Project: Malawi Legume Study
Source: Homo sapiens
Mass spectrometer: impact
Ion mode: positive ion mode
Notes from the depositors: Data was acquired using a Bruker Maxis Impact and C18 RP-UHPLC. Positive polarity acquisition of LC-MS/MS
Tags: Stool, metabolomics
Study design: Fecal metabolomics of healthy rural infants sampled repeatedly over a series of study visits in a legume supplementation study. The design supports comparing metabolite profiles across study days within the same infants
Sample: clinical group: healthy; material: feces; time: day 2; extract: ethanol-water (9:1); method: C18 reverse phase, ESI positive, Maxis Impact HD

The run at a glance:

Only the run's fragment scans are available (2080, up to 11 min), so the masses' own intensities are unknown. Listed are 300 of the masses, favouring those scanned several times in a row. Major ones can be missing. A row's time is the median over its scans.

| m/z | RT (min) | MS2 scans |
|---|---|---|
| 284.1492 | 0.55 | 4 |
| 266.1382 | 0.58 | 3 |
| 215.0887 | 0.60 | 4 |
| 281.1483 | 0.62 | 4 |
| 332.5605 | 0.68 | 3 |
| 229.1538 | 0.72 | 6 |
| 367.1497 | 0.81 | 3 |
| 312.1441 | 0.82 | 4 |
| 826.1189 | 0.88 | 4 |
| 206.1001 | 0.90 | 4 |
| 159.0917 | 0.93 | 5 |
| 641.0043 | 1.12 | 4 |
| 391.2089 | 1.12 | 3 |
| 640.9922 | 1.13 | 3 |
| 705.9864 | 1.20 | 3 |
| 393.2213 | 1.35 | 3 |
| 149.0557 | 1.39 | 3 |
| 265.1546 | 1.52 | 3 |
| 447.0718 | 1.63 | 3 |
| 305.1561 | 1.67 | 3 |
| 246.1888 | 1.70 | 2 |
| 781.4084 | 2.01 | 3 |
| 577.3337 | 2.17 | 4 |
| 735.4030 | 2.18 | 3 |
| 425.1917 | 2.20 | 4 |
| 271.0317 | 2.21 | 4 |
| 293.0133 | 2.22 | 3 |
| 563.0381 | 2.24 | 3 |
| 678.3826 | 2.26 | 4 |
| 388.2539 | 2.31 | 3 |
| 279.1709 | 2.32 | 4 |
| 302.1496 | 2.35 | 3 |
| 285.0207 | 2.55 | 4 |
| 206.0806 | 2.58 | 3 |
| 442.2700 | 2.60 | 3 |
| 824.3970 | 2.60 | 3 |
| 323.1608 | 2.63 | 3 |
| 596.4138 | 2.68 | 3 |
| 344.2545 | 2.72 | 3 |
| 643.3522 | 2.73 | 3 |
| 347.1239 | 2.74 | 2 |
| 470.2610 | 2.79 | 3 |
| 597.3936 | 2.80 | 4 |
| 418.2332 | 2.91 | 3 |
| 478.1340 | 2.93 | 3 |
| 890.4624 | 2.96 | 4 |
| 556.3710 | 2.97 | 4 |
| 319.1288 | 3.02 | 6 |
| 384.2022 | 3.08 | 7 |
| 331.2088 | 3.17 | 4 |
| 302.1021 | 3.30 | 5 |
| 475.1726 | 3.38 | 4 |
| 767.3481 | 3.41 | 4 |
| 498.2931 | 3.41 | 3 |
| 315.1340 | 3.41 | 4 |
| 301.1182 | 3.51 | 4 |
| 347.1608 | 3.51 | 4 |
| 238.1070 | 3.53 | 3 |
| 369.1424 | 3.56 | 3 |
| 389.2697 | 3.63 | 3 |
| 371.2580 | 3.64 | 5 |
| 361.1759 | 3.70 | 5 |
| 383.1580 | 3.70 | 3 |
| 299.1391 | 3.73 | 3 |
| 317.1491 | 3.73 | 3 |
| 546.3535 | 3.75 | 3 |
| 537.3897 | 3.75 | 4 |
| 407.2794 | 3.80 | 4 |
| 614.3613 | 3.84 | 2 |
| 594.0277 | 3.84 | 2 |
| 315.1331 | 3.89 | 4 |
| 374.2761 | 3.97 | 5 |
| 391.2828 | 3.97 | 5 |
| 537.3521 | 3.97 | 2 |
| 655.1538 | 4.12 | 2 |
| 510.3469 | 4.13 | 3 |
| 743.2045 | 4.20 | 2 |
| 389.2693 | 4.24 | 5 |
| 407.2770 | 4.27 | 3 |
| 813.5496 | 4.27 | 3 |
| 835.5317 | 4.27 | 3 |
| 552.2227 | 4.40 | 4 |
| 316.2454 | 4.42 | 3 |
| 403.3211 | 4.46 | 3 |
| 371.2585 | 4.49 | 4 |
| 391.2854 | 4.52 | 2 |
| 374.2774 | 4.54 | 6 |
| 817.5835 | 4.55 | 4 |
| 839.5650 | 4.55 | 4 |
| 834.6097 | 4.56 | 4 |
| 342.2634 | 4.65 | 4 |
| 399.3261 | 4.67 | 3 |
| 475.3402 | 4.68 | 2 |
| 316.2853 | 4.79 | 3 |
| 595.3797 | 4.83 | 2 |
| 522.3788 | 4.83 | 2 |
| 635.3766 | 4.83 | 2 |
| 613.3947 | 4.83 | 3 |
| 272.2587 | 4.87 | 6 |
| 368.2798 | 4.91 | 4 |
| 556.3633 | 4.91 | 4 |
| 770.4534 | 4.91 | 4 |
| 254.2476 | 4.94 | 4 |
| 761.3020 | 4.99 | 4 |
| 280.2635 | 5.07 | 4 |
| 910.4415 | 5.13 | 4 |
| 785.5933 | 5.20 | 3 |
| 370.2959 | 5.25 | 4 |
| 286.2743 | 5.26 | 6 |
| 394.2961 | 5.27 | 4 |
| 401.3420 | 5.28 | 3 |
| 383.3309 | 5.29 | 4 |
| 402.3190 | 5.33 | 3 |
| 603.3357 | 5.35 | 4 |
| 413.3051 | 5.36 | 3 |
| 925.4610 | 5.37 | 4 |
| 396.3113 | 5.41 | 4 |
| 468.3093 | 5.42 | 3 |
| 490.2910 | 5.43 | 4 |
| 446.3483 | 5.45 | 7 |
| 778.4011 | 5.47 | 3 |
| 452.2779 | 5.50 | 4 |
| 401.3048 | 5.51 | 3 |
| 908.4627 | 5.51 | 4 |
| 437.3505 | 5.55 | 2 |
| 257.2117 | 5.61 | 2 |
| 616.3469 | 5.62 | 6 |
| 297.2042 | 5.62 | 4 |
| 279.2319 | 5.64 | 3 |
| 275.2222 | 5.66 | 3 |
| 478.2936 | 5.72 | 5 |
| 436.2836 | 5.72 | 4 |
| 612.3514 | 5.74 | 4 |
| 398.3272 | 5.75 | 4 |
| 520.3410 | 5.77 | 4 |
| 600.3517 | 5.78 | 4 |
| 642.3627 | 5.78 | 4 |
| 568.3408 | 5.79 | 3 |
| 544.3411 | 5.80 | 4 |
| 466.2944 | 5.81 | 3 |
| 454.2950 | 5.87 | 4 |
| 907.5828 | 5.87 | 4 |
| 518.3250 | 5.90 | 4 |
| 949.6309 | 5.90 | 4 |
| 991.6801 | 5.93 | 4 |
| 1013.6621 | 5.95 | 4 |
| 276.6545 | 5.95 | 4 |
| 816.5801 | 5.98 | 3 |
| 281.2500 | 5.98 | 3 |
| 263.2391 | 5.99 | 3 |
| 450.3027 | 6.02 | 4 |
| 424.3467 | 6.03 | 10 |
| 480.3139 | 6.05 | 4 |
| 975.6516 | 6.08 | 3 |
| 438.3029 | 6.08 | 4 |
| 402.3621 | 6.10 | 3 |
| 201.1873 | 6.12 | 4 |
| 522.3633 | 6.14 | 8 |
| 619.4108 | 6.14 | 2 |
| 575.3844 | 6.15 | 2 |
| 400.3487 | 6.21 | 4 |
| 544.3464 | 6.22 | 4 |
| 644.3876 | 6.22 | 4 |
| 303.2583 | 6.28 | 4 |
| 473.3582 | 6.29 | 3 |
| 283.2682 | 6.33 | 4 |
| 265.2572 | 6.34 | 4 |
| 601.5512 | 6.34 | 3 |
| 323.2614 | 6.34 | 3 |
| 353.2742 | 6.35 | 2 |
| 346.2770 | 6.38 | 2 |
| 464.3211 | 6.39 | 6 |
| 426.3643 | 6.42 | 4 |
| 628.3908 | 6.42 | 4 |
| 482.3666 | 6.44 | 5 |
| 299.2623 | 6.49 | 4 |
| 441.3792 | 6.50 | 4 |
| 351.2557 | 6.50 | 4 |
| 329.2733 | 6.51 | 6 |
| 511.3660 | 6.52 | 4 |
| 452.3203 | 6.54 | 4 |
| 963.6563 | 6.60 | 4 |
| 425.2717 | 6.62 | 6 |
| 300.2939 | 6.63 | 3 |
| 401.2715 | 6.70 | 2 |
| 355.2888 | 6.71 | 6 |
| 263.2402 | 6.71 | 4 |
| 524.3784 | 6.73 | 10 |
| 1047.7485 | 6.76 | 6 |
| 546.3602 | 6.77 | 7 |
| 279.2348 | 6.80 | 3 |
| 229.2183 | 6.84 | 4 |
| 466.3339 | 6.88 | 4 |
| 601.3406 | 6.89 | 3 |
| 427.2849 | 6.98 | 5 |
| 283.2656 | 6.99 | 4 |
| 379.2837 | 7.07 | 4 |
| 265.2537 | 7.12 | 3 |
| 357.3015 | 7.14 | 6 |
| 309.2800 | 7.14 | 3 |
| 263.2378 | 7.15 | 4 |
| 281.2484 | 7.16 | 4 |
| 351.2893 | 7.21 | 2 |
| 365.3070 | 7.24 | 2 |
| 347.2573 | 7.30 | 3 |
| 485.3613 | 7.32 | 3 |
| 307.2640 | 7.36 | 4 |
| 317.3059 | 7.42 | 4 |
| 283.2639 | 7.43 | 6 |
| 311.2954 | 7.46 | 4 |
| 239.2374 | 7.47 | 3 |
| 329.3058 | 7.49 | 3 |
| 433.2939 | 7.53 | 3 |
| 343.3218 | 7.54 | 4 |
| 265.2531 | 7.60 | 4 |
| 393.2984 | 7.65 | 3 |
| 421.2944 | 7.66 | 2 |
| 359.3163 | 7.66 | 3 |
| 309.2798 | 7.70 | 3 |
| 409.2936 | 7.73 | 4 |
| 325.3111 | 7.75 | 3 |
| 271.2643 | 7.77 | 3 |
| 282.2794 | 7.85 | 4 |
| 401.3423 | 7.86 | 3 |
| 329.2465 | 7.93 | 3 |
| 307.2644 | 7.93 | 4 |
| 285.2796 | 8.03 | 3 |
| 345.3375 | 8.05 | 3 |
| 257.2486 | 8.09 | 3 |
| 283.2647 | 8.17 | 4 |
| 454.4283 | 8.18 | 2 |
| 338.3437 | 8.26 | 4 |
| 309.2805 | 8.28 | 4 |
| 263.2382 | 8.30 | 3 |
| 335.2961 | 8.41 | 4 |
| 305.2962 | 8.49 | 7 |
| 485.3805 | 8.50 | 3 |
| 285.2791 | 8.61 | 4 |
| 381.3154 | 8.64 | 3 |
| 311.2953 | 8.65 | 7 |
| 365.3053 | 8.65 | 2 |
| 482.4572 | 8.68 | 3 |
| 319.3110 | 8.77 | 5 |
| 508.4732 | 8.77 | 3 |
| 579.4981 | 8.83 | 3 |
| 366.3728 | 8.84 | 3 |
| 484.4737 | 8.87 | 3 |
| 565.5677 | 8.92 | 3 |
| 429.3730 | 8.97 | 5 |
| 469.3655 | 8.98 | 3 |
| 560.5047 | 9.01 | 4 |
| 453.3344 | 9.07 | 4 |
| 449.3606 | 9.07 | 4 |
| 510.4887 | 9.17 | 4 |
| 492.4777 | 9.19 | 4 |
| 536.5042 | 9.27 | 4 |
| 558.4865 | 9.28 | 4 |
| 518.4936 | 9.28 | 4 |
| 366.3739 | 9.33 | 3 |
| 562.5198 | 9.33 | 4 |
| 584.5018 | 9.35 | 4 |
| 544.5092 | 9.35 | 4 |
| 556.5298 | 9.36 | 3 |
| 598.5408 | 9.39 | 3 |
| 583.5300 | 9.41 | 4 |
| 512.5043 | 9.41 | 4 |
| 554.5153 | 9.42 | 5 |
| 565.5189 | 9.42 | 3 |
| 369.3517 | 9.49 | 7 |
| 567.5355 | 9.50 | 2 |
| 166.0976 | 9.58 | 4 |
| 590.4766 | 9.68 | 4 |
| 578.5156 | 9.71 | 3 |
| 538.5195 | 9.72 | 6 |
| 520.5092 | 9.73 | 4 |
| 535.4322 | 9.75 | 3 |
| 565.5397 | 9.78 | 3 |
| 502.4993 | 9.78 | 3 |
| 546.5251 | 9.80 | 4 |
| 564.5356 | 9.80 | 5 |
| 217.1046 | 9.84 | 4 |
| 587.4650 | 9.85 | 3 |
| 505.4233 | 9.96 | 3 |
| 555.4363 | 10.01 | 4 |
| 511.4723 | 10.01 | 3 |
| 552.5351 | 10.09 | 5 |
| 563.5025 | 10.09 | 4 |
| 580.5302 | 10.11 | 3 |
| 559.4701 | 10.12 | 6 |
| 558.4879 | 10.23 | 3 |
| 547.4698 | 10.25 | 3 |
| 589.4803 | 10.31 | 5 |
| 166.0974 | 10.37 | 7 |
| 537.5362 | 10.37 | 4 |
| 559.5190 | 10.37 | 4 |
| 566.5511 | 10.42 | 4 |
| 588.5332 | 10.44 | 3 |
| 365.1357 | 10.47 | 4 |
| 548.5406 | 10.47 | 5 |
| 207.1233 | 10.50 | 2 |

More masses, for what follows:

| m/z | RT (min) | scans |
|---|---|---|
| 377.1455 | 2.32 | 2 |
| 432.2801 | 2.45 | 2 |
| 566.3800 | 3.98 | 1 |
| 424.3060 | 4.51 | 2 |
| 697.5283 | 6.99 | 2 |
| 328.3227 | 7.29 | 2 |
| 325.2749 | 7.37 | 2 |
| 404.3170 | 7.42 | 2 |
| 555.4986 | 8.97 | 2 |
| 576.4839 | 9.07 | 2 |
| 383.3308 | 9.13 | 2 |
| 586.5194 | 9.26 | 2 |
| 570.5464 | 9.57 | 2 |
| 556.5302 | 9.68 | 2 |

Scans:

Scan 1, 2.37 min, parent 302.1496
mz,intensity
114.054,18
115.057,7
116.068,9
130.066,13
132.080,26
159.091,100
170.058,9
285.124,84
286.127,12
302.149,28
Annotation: Precursor loses NH3 to 285.124. [M+H]+ of C16H19N3O3; probably trp-pro, NC(Cc1c[nH]c2ccccc12)C(=O)N1CCCC1C(=O)O or a near isomer. (p = 0.89)

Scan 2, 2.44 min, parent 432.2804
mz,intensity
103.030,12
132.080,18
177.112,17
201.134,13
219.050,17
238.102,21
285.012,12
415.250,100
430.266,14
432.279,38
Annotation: Precursor loses NH3 to 415.250. Likely Nonaethylene glycol, OCCOCCOCCOCCOCCOCCOCCOCCOCCO (C18H38O10, [M+NH4]+). (p = 0.80). Likely class: Organooxygen compounds. A better scan would help confirm this.
Chance of each structure for C18H38O10 [M+NH4]+:
Nonaethylene glycol, OCCOCCOCCOCCOCCOCCOCCOCCOCCO: 0.80
not listed: 0.20

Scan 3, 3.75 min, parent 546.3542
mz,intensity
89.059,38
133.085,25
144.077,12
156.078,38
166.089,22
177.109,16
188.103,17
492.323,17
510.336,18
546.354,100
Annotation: Precursor loses 3 H2O to 492.323. [M+H]+ of C30H47N3O6; a weak lead is His-CA, CC(CCC(=O)NC(Cc1cnc[nH]1)C(=O)O)C1CCC2C3C(O)CC4CC(O)CCC4(C)C3CC(O)C12C or something close to it. A better scan would help confirm this. (p = 0.54).
Chance of each structure for C30H47N3O6 [M+H]+:
His-CA, CC(CCC(=O)NC(Cc1cnc[nH]1)C(=O)O)C1CCC2C3C(O)CC4CC(O)CCC4(C)C3CC(O)C12C: 0.13
CC(CCC(=O)c1ncc(CC(N)C(=O)O)[nH]1)C1CCC2C3C(O)CC4CC(O)CCC4(C)C3CC(O)C12C: 0.04
not listed: 0.83

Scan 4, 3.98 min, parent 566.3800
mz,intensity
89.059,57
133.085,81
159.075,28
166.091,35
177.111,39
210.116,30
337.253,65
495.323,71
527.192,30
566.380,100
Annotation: [M+H]+ of C30H51N3O7; a weak lead is Citrulline-CA, CC(CCC(=O)NC(CCCNC(N)=O)C(=O)O)C1CCC2C3C(O)CC4CC(O)CCC4(C)C3CC(O)C12C or something close to it. A better scan would help confirm this. (p = 0.52).
Chance of each structure for C30H51N3O7 [M+H]+:
Citrulline-CA, CC(CCC(=O)NC(CCCNC(N)=O)C(=O)O)C1CCC2C3C(O)CC4CC(O)CCC4(C)C3CC(O)C12C: 0.22
not listed: 0.78

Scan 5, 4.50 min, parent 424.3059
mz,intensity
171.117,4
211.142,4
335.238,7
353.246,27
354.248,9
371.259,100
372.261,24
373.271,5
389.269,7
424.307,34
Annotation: [M+NH4]+ of C24H38O5; probably 3-Dehydrocholic acid, CC(CCC(=O)O)C1CCC2C3C(O)CC4CC(=O)CCC4(C)C3CC(O)C12C or a near isomer. (p = 0.85).
Chance of each structure for C24H38O5 [M+NH4]+:
3-Dehydrocholic acid, CC(CCC(=O)O)C1CCC2C3C(O)CC4CC(=O)CCC4(C)C3CC(O)C12C: 0.38
not listed: 0.62

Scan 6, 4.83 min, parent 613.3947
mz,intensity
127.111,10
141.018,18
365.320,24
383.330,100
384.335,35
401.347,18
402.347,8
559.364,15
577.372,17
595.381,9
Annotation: Precursor loses 2 H2O to 577.372, 3 H2O to 559.364. Assigned product ions: 595.381 C33H55O9+, 577.372 C33H53O8+, 559.364 C33H51O7+, 383.330 C27H43O+, 141.018 C6H5O4+, 127.111 C8H15O+. [M+H]+ of C33H56O10; a weak lead is cholestane-3,7,12,25-tetrol-3-glucuronide, CC(CCCC(C)(C)O)C1CCC2C3C(O)CC4CC(OC5OC(C(=O)O)C(O)C(O)C5O)CCC4(C)C3CC(O)C12C or something close to it. (p = 0.51).
Chance of each structure for C33H56O10 [M+H]+:
cholestane-3,7,12,25-tetrol-3-glucuronide, CC(CCCC(C)(C)O)C1CCC2C3C(O)CC4CC(OC5OC(C(=O)O)C(O)C(O)C5O)CCC4(C)C3CC(O)C12C: 0.20
not listed: 0.80

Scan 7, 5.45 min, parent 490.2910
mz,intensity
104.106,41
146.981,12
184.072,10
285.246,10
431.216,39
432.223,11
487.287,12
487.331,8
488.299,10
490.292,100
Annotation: Tentative: LPC 14:0 (C22H46NO7P, [M+Na]+). The spectrum gives chain length, not branching or attachment site.

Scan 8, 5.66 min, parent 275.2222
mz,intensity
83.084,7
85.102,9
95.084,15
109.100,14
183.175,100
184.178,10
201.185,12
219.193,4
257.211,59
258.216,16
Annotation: Lipid MG 12:0 (C15H30O4, [M+H]+); chains and positions are not fixed. (p = 0.91)

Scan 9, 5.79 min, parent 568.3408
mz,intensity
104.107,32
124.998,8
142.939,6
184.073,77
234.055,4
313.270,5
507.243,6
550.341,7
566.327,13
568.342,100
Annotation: LPC 22:6, C30H50NO7P, [M+H]+; lysophosphatidylcholine by its class-specific fragments.

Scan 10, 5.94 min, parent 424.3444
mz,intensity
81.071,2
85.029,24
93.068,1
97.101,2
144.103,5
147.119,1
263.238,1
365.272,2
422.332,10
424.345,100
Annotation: CAR 18:2, C25H45NO4, [M+H]+; acylcarnitine by its class-specific fragments.

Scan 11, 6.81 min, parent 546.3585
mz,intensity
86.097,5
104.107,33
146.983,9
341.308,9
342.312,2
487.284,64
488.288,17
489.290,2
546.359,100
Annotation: Precursor loses C3H9N to 487.284. Fragments: 487.284 C23H45NaO7P+, 104.107 C5H14NO+. A weak lead: LPC 18:0, C26H54NO7P, [M+Na]+. (p = 0.59)

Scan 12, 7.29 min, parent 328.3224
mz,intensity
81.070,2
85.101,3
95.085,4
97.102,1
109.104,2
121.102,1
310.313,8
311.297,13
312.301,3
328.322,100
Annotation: Precursor loses NH3 to 311.297, H2O to 310.313. Fragment formulas: 311.297 C20H39O2+, 310.313 C20H40NO+, 97.102 C7H13+, 95.085 C7H11+, 85.101 C6H13+, 81.070 C6H9+. [M+H]+ of C20H41NO2; probably NAE 18:0, CCCCCCCCCCCCCCCCCC(=O)NCCO or a near isomer. (p = 0.78)

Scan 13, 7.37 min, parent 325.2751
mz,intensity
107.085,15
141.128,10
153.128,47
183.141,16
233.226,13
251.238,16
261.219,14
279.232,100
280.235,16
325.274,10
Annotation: Precursor loses C2H6O to 279.232. Fragment formulas: 279.232 C18H31O2+, 251.238 C17H31O+, 153.128 C10H17O+, 107.085 C8H11+. A weak lead: FA 18:2;O ethyl ester, C20H36O3, [M+H]+. (p = 0.55)

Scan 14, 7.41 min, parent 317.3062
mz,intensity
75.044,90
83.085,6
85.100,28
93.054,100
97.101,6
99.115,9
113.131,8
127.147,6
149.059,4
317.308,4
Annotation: Lipid MG O-16:0 (C19H40O3, [M+H]+); chains and positions are not fixed. (p = 0.93)

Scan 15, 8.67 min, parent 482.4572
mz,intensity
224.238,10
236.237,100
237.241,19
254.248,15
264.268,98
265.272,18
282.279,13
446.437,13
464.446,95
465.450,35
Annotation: Fragments are those of a ceramide. Mass fits Cer 30:1;O2, C30H59NO3, as [M+H]+.

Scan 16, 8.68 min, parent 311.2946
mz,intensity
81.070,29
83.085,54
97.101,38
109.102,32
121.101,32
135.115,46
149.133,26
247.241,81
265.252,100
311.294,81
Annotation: Lipid FA 18:1 ethyl ester (C20H38O2, [M+H]+), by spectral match.

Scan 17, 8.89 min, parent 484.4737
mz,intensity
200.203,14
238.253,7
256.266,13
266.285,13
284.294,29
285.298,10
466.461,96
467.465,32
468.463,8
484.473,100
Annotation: [M+H]+ of Cer 30:0;O2, C30H61NO3; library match, given at the level the spectrum supports.

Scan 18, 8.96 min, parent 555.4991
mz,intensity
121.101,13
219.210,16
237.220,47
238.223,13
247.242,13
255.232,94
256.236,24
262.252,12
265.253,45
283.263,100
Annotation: [M+H]+ of C34H66O5; a weak lead is 11-(11-hydroxyhexadecanoyloxy)octadecanoic acid, CCCCCCCC(CCCCCCCCCC(=O)O)OC(=O)CCCCCCCCCC(O)CCCCC or something close to it. (p = 0.52) Likely class: Fatty Acyls.

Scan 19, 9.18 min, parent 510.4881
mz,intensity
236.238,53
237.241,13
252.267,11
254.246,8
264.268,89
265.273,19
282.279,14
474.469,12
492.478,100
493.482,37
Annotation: Level 3: Cer 32:1;O2 | C32H63NO3 | [M+H]+.

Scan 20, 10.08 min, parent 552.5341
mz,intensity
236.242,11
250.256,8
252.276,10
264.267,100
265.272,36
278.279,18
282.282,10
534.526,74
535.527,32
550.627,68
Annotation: Fragments are those of a ceramide. Mass fits Cer 18:1;O2/17:0, C35H69NO3, as [M+H]+.

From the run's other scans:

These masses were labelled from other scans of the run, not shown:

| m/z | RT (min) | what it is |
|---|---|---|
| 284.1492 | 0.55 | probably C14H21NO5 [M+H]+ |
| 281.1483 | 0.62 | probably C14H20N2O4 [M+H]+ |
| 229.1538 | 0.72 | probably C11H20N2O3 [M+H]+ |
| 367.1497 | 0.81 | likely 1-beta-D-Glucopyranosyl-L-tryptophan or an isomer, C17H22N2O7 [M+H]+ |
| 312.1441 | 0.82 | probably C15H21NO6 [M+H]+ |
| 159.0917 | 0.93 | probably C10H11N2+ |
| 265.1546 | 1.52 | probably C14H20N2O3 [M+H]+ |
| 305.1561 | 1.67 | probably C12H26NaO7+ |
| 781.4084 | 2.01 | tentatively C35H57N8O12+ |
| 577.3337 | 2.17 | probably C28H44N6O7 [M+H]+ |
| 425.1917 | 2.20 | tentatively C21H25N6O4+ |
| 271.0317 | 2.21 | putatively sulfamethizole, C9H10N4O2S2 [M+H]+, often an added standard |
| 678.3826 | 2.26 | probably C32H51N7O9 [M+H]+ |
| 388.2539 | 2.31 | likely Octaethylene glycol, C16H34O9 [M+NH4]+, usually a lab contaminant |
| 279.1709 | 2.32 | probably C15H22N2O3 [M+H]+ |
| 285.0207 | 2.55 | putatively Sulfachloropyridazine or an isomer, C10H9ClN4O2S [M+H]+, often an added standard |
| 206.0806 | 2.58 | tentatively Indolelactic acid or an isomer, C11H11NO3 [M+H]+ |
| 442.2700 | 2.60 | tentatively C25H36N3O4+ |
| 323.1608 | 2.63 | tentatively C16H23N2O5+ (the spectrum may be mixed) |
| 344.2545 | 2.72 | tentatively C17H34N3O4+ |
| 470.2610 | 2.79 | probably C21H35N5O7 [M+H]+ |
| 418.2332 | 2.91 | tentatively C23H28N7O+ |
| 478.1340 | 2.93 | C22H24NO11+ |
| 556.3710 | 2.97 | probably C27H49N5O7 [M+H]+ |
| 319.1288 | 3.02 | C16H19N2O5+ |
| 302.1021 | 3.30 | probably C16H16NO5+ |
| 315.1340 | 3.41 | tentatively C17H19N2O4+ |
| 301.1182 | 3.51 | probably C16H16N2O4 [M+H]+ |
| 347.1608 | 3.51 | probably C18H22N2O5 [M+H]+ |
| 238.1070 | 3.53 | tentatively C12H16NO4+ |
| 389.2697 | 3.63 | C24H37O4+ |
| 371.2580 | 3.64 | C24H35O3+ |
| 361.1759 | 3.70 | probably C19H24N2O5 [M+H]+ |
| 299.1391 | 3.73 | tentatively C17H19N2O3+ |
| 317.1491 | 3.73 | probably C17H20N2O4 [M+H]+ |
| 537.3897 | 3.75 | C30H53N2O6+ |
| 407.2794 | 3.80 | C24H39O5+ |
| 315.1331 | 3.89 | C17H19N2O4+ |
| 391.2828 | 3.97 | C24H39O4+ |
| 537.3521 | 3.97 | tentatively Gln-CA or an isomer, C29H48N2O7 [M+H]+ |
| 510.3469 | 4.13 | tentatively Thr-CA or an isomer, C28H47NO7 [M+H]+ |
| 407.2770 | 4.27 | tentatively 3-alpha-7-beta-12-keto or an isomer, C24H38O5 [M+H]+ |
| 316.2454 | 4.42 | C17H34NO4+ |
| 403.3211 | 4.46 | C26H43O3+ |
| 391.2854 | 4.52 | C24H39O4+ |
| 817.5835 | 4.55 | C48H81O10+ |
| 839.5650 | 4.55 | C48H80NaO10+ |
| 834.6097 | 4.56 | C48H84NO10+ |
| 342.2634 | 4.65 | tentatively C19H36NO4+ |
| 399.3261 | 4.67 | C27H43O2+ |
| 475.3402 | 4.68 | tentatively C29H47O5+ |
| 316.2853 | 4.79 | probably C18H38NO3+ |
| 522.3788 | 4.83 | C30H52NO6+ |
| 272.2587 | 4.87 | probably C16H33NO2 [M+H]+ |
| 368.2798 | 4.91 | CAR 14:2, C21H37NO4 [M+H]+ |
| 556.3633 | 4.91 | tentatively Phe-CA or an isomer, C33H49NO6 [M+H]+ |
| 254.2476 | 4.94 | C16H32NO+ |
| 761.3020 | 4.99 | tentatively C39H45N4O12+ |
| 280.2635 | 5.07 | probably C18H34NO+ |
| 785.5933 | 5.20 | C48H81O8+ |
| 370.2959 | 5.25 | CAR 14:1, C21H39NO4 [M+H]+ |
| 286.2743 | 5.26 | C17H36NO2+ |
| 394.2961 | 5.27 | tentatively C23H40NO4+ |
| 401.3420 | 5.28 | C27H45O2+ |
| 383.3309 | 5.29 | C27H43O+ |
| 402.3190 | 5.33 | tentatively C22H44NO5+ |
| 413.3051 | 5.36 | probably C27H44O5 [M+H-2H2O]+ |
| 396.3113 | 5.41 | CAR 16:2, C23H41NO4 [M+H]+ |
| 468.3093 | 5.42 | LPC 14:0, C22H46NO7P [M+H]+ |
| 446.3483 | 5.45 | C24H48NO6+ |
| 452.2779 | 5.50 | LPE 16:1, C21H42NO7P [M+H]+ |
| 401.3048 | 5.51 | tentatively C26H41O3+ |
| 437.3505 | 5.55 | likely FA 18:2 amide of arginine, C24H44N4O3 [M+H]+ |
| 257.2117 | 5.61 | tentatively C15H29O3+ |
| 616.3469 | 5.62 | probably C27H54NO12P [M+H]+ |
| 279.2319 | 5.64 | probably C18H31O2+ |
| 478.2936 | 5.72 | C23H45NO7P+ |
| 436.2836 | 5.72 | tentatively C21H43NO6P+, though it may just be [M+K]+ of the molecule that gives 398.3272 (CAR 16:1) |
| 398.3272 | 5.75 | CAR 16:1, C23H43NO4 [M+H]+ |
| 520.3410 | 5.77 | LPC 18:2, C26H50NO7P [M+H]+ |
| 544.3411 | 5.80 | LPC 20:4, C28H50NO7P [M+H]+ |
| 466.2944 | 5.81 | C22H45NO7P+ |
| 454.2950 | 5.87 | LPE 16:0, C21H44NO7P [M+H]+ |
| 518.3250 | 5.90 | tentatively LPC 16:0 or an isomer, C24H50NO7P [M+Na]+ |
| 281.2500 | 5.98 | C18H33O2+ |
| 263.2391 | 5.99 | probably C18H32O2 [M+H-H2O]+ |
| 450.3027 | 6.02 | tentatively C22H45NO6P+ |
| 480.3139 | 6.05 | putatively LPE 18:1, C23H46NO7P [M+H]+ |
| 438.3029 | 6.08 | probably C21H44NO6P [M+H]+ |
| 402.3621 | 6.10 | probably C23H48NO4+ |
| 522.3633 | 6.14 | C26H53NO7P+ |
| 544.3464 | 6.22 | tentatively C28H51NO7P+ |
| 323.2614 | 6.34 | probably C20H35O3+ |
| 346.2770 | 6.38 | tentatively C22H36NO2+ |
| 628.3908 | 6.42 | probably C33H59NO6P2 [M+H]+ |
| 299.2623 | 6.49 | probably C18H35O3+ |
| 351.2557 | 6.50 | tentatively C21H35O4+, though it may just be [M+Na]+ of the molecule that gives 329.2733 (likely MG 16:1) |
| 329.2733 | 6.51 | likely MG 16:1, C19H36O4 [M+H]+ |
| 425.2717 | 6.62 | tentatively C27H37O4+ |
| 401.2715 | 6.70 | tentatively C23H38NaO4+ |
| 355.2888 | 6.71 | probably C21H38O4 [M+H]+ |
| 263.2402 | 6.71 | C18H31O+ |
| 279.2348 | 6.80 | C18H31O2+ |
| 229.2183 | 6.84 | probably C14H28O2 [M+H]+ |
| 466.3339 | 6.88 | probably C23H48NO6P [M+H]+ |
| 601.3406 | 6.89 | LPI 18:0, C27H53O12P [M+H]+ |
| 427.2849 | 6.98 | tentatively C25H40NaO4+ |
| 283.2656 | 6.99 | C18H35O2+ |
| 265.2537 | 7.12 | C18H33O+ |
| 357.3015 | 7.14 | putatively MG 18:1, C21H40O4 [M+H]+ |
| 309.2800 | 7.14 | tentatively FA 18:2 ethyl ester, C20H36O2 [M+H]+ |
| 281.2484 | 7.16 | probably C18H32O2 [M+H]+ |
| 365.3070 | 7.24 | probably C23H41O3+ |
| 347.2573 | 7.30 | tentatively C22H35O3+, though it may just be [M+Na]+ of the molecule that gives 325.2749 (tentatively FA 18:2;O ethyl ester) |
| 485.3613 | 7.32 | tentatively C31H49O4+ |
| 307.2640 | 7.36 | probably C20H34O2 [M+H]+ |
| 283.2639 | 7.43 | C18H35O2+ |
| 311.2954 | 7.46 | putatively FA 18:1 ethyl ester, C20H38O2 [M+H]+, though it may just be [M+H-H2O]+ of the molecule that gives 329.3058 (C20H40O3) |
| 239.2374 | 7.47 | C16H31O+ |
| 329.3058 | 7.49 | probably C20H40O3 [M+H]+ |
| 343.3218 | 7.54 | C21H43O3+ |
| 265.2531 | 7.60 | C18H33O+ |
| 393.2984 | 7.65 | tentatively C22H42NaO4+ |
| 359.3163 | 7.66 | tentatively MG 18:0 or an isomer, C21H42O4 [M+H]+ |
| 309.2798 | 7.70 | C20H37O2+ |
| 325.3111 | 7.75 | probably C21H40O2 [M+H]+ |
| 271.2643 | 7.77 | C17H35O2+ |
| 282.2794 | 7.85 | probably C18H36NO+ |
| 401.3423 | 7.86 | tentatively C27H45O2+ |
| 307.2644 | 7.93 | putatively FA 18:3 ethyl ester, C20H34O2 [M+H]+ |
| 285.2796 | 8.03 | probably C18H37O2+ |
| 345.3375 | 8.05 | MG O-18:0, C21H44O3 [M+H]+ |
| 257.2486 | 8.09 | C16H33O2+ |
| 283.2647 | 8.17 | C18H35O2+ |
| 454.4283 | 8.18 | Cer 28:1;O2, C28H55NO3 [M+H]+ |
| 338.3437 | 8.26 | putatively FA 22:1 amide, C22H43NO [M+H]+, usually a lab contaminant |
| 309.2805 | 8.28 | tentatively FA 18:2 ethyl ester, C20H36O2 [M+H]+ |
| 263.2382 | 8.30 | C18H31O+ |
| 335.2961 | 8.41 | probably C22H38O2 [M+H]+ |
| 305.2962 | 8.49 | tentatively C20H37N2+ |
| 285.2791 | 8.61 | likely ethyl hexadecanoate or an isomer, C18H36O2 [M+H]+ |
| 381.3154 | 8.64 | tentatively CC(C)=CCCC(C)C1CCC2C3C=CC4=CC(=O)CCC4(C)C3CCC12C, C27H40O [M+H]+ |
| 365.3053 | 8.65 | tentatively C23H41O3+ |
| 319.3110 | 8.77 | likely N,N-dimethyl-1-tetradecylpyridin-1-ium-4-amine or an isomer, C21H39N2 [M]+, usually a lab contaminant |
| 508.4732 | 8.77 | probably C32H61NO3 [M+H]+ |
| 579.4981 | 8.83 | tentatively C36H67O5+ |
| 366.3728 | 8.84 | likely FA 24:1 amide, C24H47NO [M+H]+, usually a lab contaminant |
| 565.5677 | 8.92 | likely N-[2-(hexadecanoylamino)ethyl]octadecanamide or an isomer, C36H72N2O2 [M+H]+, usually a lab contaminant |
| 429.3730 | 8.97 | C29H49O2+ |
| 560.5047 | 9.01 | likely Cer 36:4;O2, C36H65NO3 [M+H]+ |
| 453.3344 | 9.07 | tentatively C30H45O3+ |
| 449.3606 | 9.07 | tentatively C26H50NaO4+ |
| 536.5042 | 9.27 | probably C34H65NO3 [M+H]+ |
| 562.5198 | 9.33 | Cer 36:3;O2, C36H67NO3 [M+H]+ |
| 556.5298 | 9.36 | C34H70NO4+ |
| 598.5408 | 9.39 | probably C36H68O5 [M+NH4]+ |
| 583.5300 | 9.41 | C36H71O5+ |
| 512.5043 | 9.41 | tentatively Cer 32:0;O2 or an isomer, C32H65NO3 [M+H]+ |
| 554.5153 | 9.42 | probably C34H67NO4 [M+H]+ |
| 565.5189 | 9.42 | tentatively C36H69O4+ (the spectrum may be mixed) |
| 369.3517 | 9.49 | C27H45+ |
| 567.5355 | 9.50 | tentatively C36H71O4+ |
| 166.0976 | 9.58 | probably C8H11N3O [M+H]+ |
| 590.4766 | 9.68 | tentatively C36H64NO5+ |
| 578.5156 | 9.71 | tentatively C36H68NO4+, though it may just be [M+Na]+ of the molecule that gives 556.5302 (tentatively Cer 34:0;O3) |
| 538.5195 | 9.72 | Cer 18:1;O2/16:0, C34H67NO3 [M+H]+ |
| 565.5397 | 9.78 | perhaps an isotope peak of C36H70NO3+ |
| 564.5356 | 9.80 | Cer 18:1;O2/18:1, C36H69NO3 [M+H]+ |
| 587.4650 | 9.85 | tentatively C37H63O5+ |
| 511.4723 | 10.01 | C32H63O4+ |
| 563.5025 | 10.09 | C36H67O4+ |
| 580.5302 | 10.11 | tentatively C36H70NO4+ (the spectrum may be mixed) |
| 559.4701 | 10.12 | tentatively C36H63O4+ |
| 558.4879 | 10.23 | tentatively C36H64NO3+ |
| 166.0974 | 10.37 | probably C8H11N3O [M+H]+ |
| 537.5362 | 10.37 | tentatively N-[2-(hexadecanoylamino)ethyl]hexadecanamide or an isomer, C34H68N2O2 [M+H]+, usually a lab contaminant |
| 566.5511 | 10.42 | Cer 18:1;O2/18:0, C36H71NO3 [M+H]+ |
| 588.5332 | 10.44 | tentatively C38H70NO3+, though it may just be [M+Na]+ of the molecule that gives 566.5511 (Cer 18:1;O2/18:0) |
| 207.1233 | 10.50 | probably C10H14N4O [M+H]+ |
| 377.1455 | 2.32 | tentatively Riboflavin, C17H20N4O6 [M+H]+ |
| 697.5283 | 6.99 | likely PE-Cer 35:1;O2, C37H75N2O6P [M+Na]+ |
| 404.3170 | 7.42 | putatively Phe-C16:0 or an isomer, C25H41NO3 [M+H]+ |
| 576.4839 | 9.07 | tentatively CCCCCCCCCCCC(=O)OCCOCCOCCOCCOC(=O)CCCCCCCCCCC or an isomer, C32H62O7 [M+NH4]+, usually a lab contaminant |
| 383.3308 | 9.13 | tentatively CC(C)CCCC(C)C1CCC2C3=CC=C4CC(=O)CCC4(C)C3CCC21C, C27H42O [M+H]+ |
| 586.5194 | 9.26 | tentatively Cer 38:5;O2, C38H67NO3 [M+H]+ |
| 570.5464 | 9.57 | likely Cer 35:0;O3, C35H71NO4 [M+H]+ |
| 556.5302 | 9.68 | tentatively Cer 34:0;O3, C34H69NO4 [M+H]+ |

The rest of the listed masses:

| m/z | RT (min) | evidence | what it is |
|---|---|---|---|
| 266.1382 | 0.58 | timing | probably [M+H-H2O]+ of the molecule that gives 284.1492 (C14H21NO5) |
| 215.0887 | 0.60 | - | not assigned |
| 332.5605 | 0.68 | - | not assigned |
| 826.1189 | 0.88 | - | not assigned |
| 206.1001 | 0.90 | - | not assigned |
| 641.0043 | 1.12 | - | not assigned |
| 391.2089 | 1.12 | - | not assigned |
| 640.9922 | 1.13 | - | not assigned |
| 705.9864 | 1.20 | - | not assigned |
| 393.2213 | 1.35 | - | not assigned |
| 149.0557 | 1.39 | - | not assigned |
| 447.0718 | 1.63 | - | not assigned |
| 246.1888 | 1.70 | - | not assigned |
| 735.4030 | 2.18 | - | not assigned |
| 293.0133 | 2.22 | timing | probably [M+Na]+ of the molecule that gives 271.0317 (putatively sulfamethizole), often an added standard |
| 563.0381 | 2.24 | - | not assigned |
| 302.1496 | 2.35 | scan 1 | likely trp-pro or an isomer, C16H19N3O3 [M+H]+ |
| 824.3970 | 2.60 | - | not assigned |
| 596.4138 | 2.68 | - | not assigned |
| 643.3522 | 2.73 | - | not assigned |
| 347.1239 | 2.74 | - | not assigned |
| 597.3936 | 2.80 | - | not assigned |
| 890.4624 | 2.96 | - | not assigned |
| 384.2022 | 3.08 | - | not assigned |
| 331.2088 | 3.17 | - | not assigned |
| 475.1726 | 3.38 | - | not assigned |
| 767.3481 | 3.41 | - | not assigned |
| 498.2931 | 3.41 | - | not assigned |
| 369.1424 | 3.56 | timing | probably [M+Na]+ of the molecule that gives 347.1608 (C18H22N2O5) |
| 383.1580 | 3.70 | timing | probably [M+Na]+ of the molecule that gives 361.1759 (C19H24N2O5) |
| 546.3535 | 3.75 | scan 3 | tentatively His-CA or an isomer, C30H47N3O6 [M+H]+ |
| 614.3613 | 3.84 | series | probably a PEG-type polymer or detergent, one of a series with steps of C2H4O |
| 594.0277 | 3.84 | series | probably a PEG-type polymer or detergent, one of a series with steps of C2H4O |
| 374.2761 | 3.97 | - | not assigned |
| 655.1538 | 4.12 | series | probably a PEG-type polymer or detergent, one of a series with steps of C2H4O |
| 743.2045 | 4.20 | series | probably a PEG-type polymer or detergent, one of a series with steps of C2H4O |
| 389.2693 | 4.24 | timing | probably [M+H-H2O]+ of the molecule that gives 407.2770 (tentatively 3-alpha-7-beta-12-keto or an isomer) |
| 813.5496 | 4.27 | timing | probably [2M+H]+ of the molecule that gives 407.2770 (tentatively 3-alpha-7-beta-12-keto or an isomer) |
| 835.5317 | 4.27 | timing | probably [2M+Na]+ of the molecule that gives 407.2770 (tentatively 3-alpha-7-beta-12-keto or an isomer) |
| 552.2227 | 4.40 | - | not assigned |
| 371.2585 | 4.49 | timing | probably [M+H-2H2O]+ of the molecule that gives 424.3060 (likely 3-Dehydrocholic acid or an isomer) |
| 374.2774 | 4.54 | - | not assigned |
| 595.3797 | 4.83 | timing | probably [M+H-H2O]+ of the molecule that gives 613.3947 (tentatively cholestane-3,7,12,25-tetrol-3-glucuronide or an isomer) |
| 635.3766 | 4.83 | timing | probably [M+Na]+ of the molecule that gives 613.3947 (tentatively cholestane-3,7,12,25-tetrol-3-glucuronide or an isomer) |
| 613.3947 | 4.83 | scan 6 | tentatively cholestane-3,7,12,25-tetrol-3-glucuronide or an isomer, C33H56O10 [M+H]+ |
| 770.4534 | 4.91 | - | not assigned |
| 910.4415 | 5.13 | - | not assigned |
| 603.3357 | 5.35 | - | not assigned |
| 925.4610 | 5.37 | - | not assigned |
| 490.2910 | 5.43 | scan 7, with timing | probably [M+Na]+ of the molecule that gives 468.3093 (LPC 14:0) |
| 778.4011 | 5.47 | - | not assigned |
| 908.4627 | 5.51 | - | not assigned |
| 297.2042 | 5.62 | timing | probably [M+Na]+ of the molecule that gives 275.2222 (MG 12:0) |
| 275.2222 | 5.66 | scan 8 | MG 12:0, C15H30O4 [M+H]+ |
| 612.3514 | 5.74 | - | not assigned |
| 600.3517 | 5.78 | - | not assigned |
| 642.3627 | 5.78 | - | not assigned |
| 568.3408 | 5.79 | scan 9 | LPC 22:6, C30H50NO7P [M+H]+ |
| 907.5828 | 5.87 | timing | probably [2M+H]+ of the molecule that gives 454.2950 (LPE 16:0) |
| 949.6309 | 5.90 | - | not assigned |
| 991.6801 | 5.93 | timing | probably [2M+H]+ of the molecule that gives 518.3250 (tentatively LPC 16:0 or an isomer) |
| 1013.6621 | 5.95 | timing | probably [2M+Na]+ of the molecule that gives 518.3250 (tentatively LPC 16:0 or an isomer) |
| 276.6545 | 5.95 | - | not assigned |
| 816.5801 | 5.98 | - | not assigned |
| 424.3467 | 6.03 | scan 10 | CAR 18:2, C25H45NO4 [M+H]+ |
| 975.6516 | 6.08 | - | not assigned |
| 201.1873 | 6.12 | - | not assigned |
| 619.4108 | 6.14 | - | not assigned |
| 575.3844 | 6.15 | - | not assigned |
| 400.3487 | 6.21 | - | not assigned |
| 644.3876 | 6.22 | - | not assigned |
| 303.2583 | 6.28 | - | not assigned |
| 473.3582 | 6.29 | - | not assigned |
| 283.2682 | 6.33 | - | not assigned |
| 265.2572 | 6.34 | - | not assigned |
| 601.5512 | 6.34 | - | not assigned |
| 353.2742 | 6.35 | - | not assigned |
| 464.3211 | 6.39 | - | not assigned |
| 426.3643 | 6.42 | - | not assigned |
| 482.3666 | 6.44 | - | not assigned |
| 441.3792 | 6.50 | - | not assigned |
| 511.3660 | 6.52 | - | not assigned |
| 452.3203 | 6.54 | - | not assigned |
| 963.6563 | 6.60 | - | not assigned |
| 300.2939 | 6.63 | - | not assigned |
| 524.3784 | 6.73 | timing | probably [M+H]+ of the molecule that gives 546.3602 (tentatively LPC 18:0) |
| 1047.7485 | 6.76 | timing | probably [2M+H]+ of the molecule that gives 546.3602 (tentatively LPC 18:0) |
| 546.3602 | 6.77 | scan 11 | tentatively LPC 18:0, C26H54NO7P [M+Na]+ |
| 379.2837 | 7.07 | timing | probably [M+Na]+ of the molecule that gives 357.3015 (putatively MG 18:1) |
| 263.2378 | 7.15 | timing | probably [M+H-H2O]+ of the molecule that gives 281.2484 (C18H32O2) |
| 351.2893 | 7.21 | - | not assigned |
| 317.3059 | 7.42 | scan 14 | MG O-16:0, C19H40O3 [M+H]+ |
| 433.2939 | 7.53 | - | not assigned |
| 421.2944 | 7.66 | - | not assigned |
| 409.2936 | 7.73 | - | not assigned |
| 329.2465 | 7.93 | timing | probably [M+Na]+ of the molecule that gives 307.2644 (putatively FA 18:3 ethyl ester) |
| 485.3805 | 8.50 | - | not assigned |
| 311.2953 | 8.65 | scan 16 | putatively FA 18:1 ethyl ester, C20H38O2 [M+H]+ |
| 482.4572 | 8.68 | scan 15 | Cer 30:1;O2, C30H59NO3 [M+H]+ |
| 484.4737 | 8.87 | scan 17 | putatively Cer 30:0;O2, C30H61NO3 [M+H]+ |
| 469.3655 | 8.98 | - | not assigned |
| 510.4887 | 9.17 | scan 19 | Cer 32:1;O2, C32H63NO3 [M+H]+ |
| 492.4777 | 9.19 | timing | probably [M+H-H2O]+ of the molecule that gives 510.4887 (Cer 32:1;O2) |
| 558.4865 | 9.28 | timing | probably [M+Na]+ of the molecule that gives 536.5042 (C34H65NO3) |
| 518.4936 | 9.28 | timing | probably [M+H-H2O]+ of the molecule that gives 536.5042 (C34H65NO3) |
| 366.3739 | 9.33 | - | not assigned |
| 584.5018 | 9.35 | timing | probably [M+Na]+ of the molecule that gives 562.5198 (Cer 36:3;O2) |
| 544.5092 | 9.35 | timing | probably [M+H-H2O]+ of the molecule that gives 562.5198 (Cer 36:3;O2) |
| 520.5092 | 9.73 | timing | probably [M+H-H2O]+ of the molecule that gives 538.5195 (Cer 18:1;O2/16:0) |
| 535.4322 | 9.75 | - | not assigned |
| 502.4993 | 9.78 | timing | probably [M+H-2H2O]+ of the molecule that gives 538.5195 (Cer 18:1;O2/16:0) |
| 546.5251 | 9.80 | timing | probably [M+H-H2O]+ of the molecule that gives 564.5356 (Cer 18:1;O2/18:1) |
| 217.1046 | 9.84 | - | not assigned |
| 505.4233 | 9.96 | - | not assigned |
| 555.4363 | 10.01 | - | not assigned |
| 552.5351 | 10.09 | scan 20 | Cer 18:1;O2/17:0, C35H69NO3 [M+H]+ |
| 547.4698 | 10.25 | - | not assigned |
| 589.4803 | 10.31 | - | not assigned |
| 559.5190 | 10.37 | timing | probably [M+Na]+ of the molecule that gives 537.5362 (tentatively N-[2-(hexadecanoylamino)ethyl]hexadecanamide or an isomer), usually a lab contaminant |
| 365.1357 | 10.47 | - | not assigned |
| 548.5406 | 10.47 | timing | probably [M+H-H2O]+ of the molecule that gives 566.5511 (Cer 18:1;O2/18:0) |
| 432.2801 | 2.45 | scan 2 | likely Nonaethylene glycol, C18H38O10 [M+NH4]+, usually a lab contaminant |
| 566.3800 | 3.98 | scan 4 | tentatively Citrulline-CA or an isomer, C30H51N3O7 [M+H]+ |
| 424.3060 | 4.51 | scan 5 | likely 3-Dehydrocholic acid or an isomer, C24H38O5 [M+NH4]+ |
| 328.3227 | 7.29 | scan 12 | likely NAE 18:0 or an isomer, C20H41NO2 [M+H]+ |
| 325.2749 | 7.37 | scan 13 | tentatively FA 18:2;O ethyl ester, C20H36O3 [M+H]+ |
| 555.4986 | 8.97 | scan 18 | tentatively 11-(11-hydroxyhexadecanoyloxy)octadecanoic acid or an isomer, C34H66O5 [M+H]+ |

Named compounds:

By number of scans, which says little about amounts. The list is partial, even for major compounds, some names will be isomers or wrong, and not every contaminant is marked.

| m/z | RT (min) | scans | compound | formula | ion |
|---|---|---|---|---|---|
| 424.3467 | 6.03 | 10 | CAR 18:2 | C25H45NO4 | [M+H]+ |
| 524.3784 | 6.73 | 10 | tentatively LPC 18:0 | C26H54NO7P | probably [M+H]+ |
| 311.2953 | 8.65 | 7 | putatively FA 18:1 ethyl ester | C20H38O2 | [M+H]+ |
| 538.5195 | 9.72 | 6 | Cer 18:1;O2/16:0 | C34H67NO3 | [M+H]+ |
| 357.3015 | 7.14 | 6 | putatively MG 18:1 | C21H40O4 | [M+H]+ |
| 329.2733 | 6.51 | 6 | likely MG 16:1 | C19H36O4 | [M+H]+ |
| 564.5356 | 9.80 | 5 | Cer 18:1;O2/18:1 | C36H69NO3 | [M+H]+ |
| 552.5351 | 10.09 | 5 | Cer 18:1;O2/17:0 | C35H69NO3 | [M+H]+ |
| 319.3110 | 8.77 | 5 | likely N,N-dimethyl-1-tetradecylpyridin-1-ium-4-amine or an isomer, usually a lab contaminant | C21H39N2 | [M]+ |
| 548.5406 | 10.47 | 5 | Cer 18:1;O2/18:0 | C36H71NO3 | probably [M+H-H2O]+ |
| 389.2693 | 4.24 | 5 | tentatively 3-alpha-7-beta-12-keto or an isomer | C24H38O5 | probably [M+H-H2O]+ |
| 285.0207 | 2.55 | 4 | putatively Sulfachloropyridazine or an isomer, often an added standard | C10H9ClN4O2S | [M+H]+ |
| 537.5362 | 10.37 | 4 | tentatively N-[2-(hexadecanoylamino)ethyl]hexadecanamide or an isomer, usually a lab contaminant | C34H68N2O2 | [M+H]+ |
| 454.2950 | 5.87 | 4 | LPE 16:0 | C21H44NO7P | [M+H]+ |
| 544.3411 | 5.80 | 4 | LPC 20:4 | C28H50NO7P | [M+H]+ |
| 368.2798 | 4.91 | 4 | CAR 14:2 | C21H37NO4 | [M+H]+ |
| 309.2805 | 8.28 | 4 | tentatively FA 18:2 ethyl ester | C20H36O2 | [M+H]+ |
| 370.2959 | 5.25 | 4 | CAR 14:1 | C21H39NO4 | [M+H]+ |
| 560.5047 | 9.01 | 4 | likely Cer 36:4;O2 | C36H65NO3 | [M+H]+ |
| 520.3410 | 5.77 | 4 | LPC 18:2 | C26H50NO7P | [M+H]+ |
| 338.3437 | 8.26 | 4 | putatively FA 22:1 amide, usually a lab contaminant | C22H43NO | [M+H]+ |
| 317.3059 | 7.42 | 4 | MG O-16:0 | C19H40O3 | [M+H]+ |
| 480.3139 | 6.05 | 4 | putatively LPE 18:1 | C23H46NO7P | [M+H]+ |
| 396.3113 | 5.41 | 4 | CAR 16:2 | C23H41NO4 | [M+H]+ |
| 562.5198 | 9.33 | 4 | Cer 36:3;O2 | C36H67NO3 | [M+H]+ |
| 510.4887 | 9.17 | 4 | Cer 32:1;O2 | C32H63NO3 | [M+H]+ |
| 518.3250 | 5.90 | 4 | tentatively LPC 16:0 or an isomer | C24H50NO7P | [M+Na]+ |
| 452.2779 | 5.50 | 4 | LPE 16:1 | C21H42NO7P | [M+H]+ |
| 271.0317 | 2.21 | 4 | putatively sulfamethizole, often an added standard | C9H10N4O2S2 | [M+H]+ |
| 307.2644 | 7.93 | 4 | putatively FA 18:3 ethyl ester | C20H34O2 | [M+H]+ |
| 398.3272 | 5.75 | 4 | CAR 16:1 | C23H43NO4 | [M+H]+ |
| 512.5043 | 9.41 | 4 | tentatively Cer 32:0;O2 or an isomer | C32H65NO3 | [M+H]+ |
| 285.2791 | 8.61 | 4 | likely ethyl hexadecanoate or an isomer | C18H36O2 | [M+H]+ |
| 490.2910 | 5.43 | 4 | LPC 14:0 | C22H46NO7P | probably [M+Na]+ |
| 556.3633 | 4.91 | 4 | tentatively Phe-CA or an isomer | C33H49NO6 | [M+H]+ |
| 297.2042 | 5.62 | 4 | MG 12:0 | C15H30O4 | probably [M+Na]+ |
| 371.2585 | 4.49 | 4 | likely 3-Dehydrocholic acid or an isomer | C24H38O5 | probably [M+H-2H2O]+ |
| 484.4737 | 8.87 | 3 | putatively Cer 30:0;O2 | C30H61NO3 | [M+H]+ |
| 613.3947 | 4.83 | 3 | tentatively cholestane-3,7,12,25-tetrol-3-glucuronide or an isomer | C33H56O10 | [M+H]+ |
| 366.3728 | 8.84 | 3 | likely FA 24:1 amide, usually a lab contaminant | C24H47NO | [M+H]+ |
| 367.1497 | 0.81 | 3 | likely 1-beta-D-Glucopyranosyl-L-tryptophan or an isomer | C17H22N2O7 | [M+H]+ |
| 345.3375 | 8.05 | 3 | MG O-18:0 | C21H44O3 | [M+H]+ |
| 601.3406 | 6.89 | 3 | LPI 18:0 | C27H53O12P | [M+H]+ |
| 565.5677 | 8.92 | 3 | likely N-[2-(hexadecanoylamino)ethyl]octadecanamide or an isomer, usually a lab contaminant | C36H72N2O2 | [M+H]+ |
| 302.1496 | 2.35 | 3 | likely trp-pro or an isomer | C16H19N3O3 | [M+H]+ |
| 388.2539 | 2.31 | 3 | likely Octaethylene glycol, usually a lab contaminant | C16H34O9 | [M+NH4]+ |
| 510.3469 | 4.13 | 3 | tentatively Thr-CA or an isomer | C28H47NO7 | [M+H]+ |
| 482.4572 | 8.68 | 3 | Cer 30:1;O2 | C30H59NO3 | [M+H]+ |
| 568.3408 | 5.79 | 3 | LPC 22:6 | C30H50NO7P | [M+H]+ |
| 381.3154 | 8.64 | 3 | tentatively CC(C)=CCCC(C)C1CCC2C3C=CC4=CC(=O)CCC4(C)C3CCC12C | C27H40O | [M+H]+ |
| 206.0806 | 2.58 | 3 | tentatively Indolelactic acid or an isomer | C11H11NO3 | [M+H]+ |
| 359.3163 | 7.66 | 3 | tentatively MG 18:0 or an isomer | C21H42O4 | [M+H]+ |
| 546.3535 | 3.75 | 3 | tentatively His-CA or an isomer | C30H47N3O6 | [M+H]+ |
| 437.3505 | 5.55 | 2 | likely FA 18:2 amide of arginine | C24H44N4O3 | [M+H]+ |
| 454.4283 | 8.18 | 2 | Cer 28:1;O2 | C28H55NO3 | [M+H]+ |
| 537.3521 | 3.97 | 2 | tentatively Gln-CA or an isomer | C29H48N2O7 | [M+H]+ |
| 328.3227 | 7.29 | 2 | likely NAE 18:0 or an isomer | C20H41NO2 | [M+H]+ |
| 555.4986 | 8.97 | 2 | tentatively 11-(11-hydroxyhexadecanoyloxy)octadecanoic acid or an isomer | C34H66O5 | [M+H]+ |
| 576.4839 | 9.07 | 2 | tentatively CCCCCCCCCCCC(=O)OCCOCCOCCOCCOC(=O)CCCCCCCCCCC or an isomer, usually a lab contaminant | C32H62O7 | [M+NH4]+ |
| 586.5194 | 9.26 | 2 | tentatively Cer 38:5;O2 | C38H67NO3 | [M+H]+ |
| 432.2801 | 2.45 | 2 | likely Nonaethylene glycol, usually a lab contaminant | C18H38O10 | [M+NH4]+ |
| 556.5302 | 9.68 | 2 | tentatively Cer 34:0;O3 | C34H69NO4 | [M+H]+ |
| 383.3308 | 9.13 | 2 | tentatively CC(C)CCCC(C)C1CCC2C3=CC=C4CC(=O)CCC4(C)C3CCC21C | C27H42O | [M+H]+ |
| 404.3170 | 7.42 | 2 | putatively Phe-C16:0 or an isomer | C25H41NO3 | [M+H]+ |
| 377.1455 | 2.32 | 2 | tentatively Riboflavin | C17H20N4O6 | [M+H]+ |
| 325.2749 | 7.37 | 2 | tentatively FA 18:2;O ethyl ester | C20H36O3 | [M+H]+ |
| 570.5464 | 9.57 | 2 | likely Cer 35:0;O3 | C35H71NO4 | [M+H]+ |
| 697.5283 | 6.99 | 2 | likely PE-Cer 35:1;O2 | C37H75N2O6P | [M+Na]+ |
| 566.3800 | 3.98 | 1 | tentatively Citrulline-CA or an isomer | C30H51N3O7 | [M+H]+ |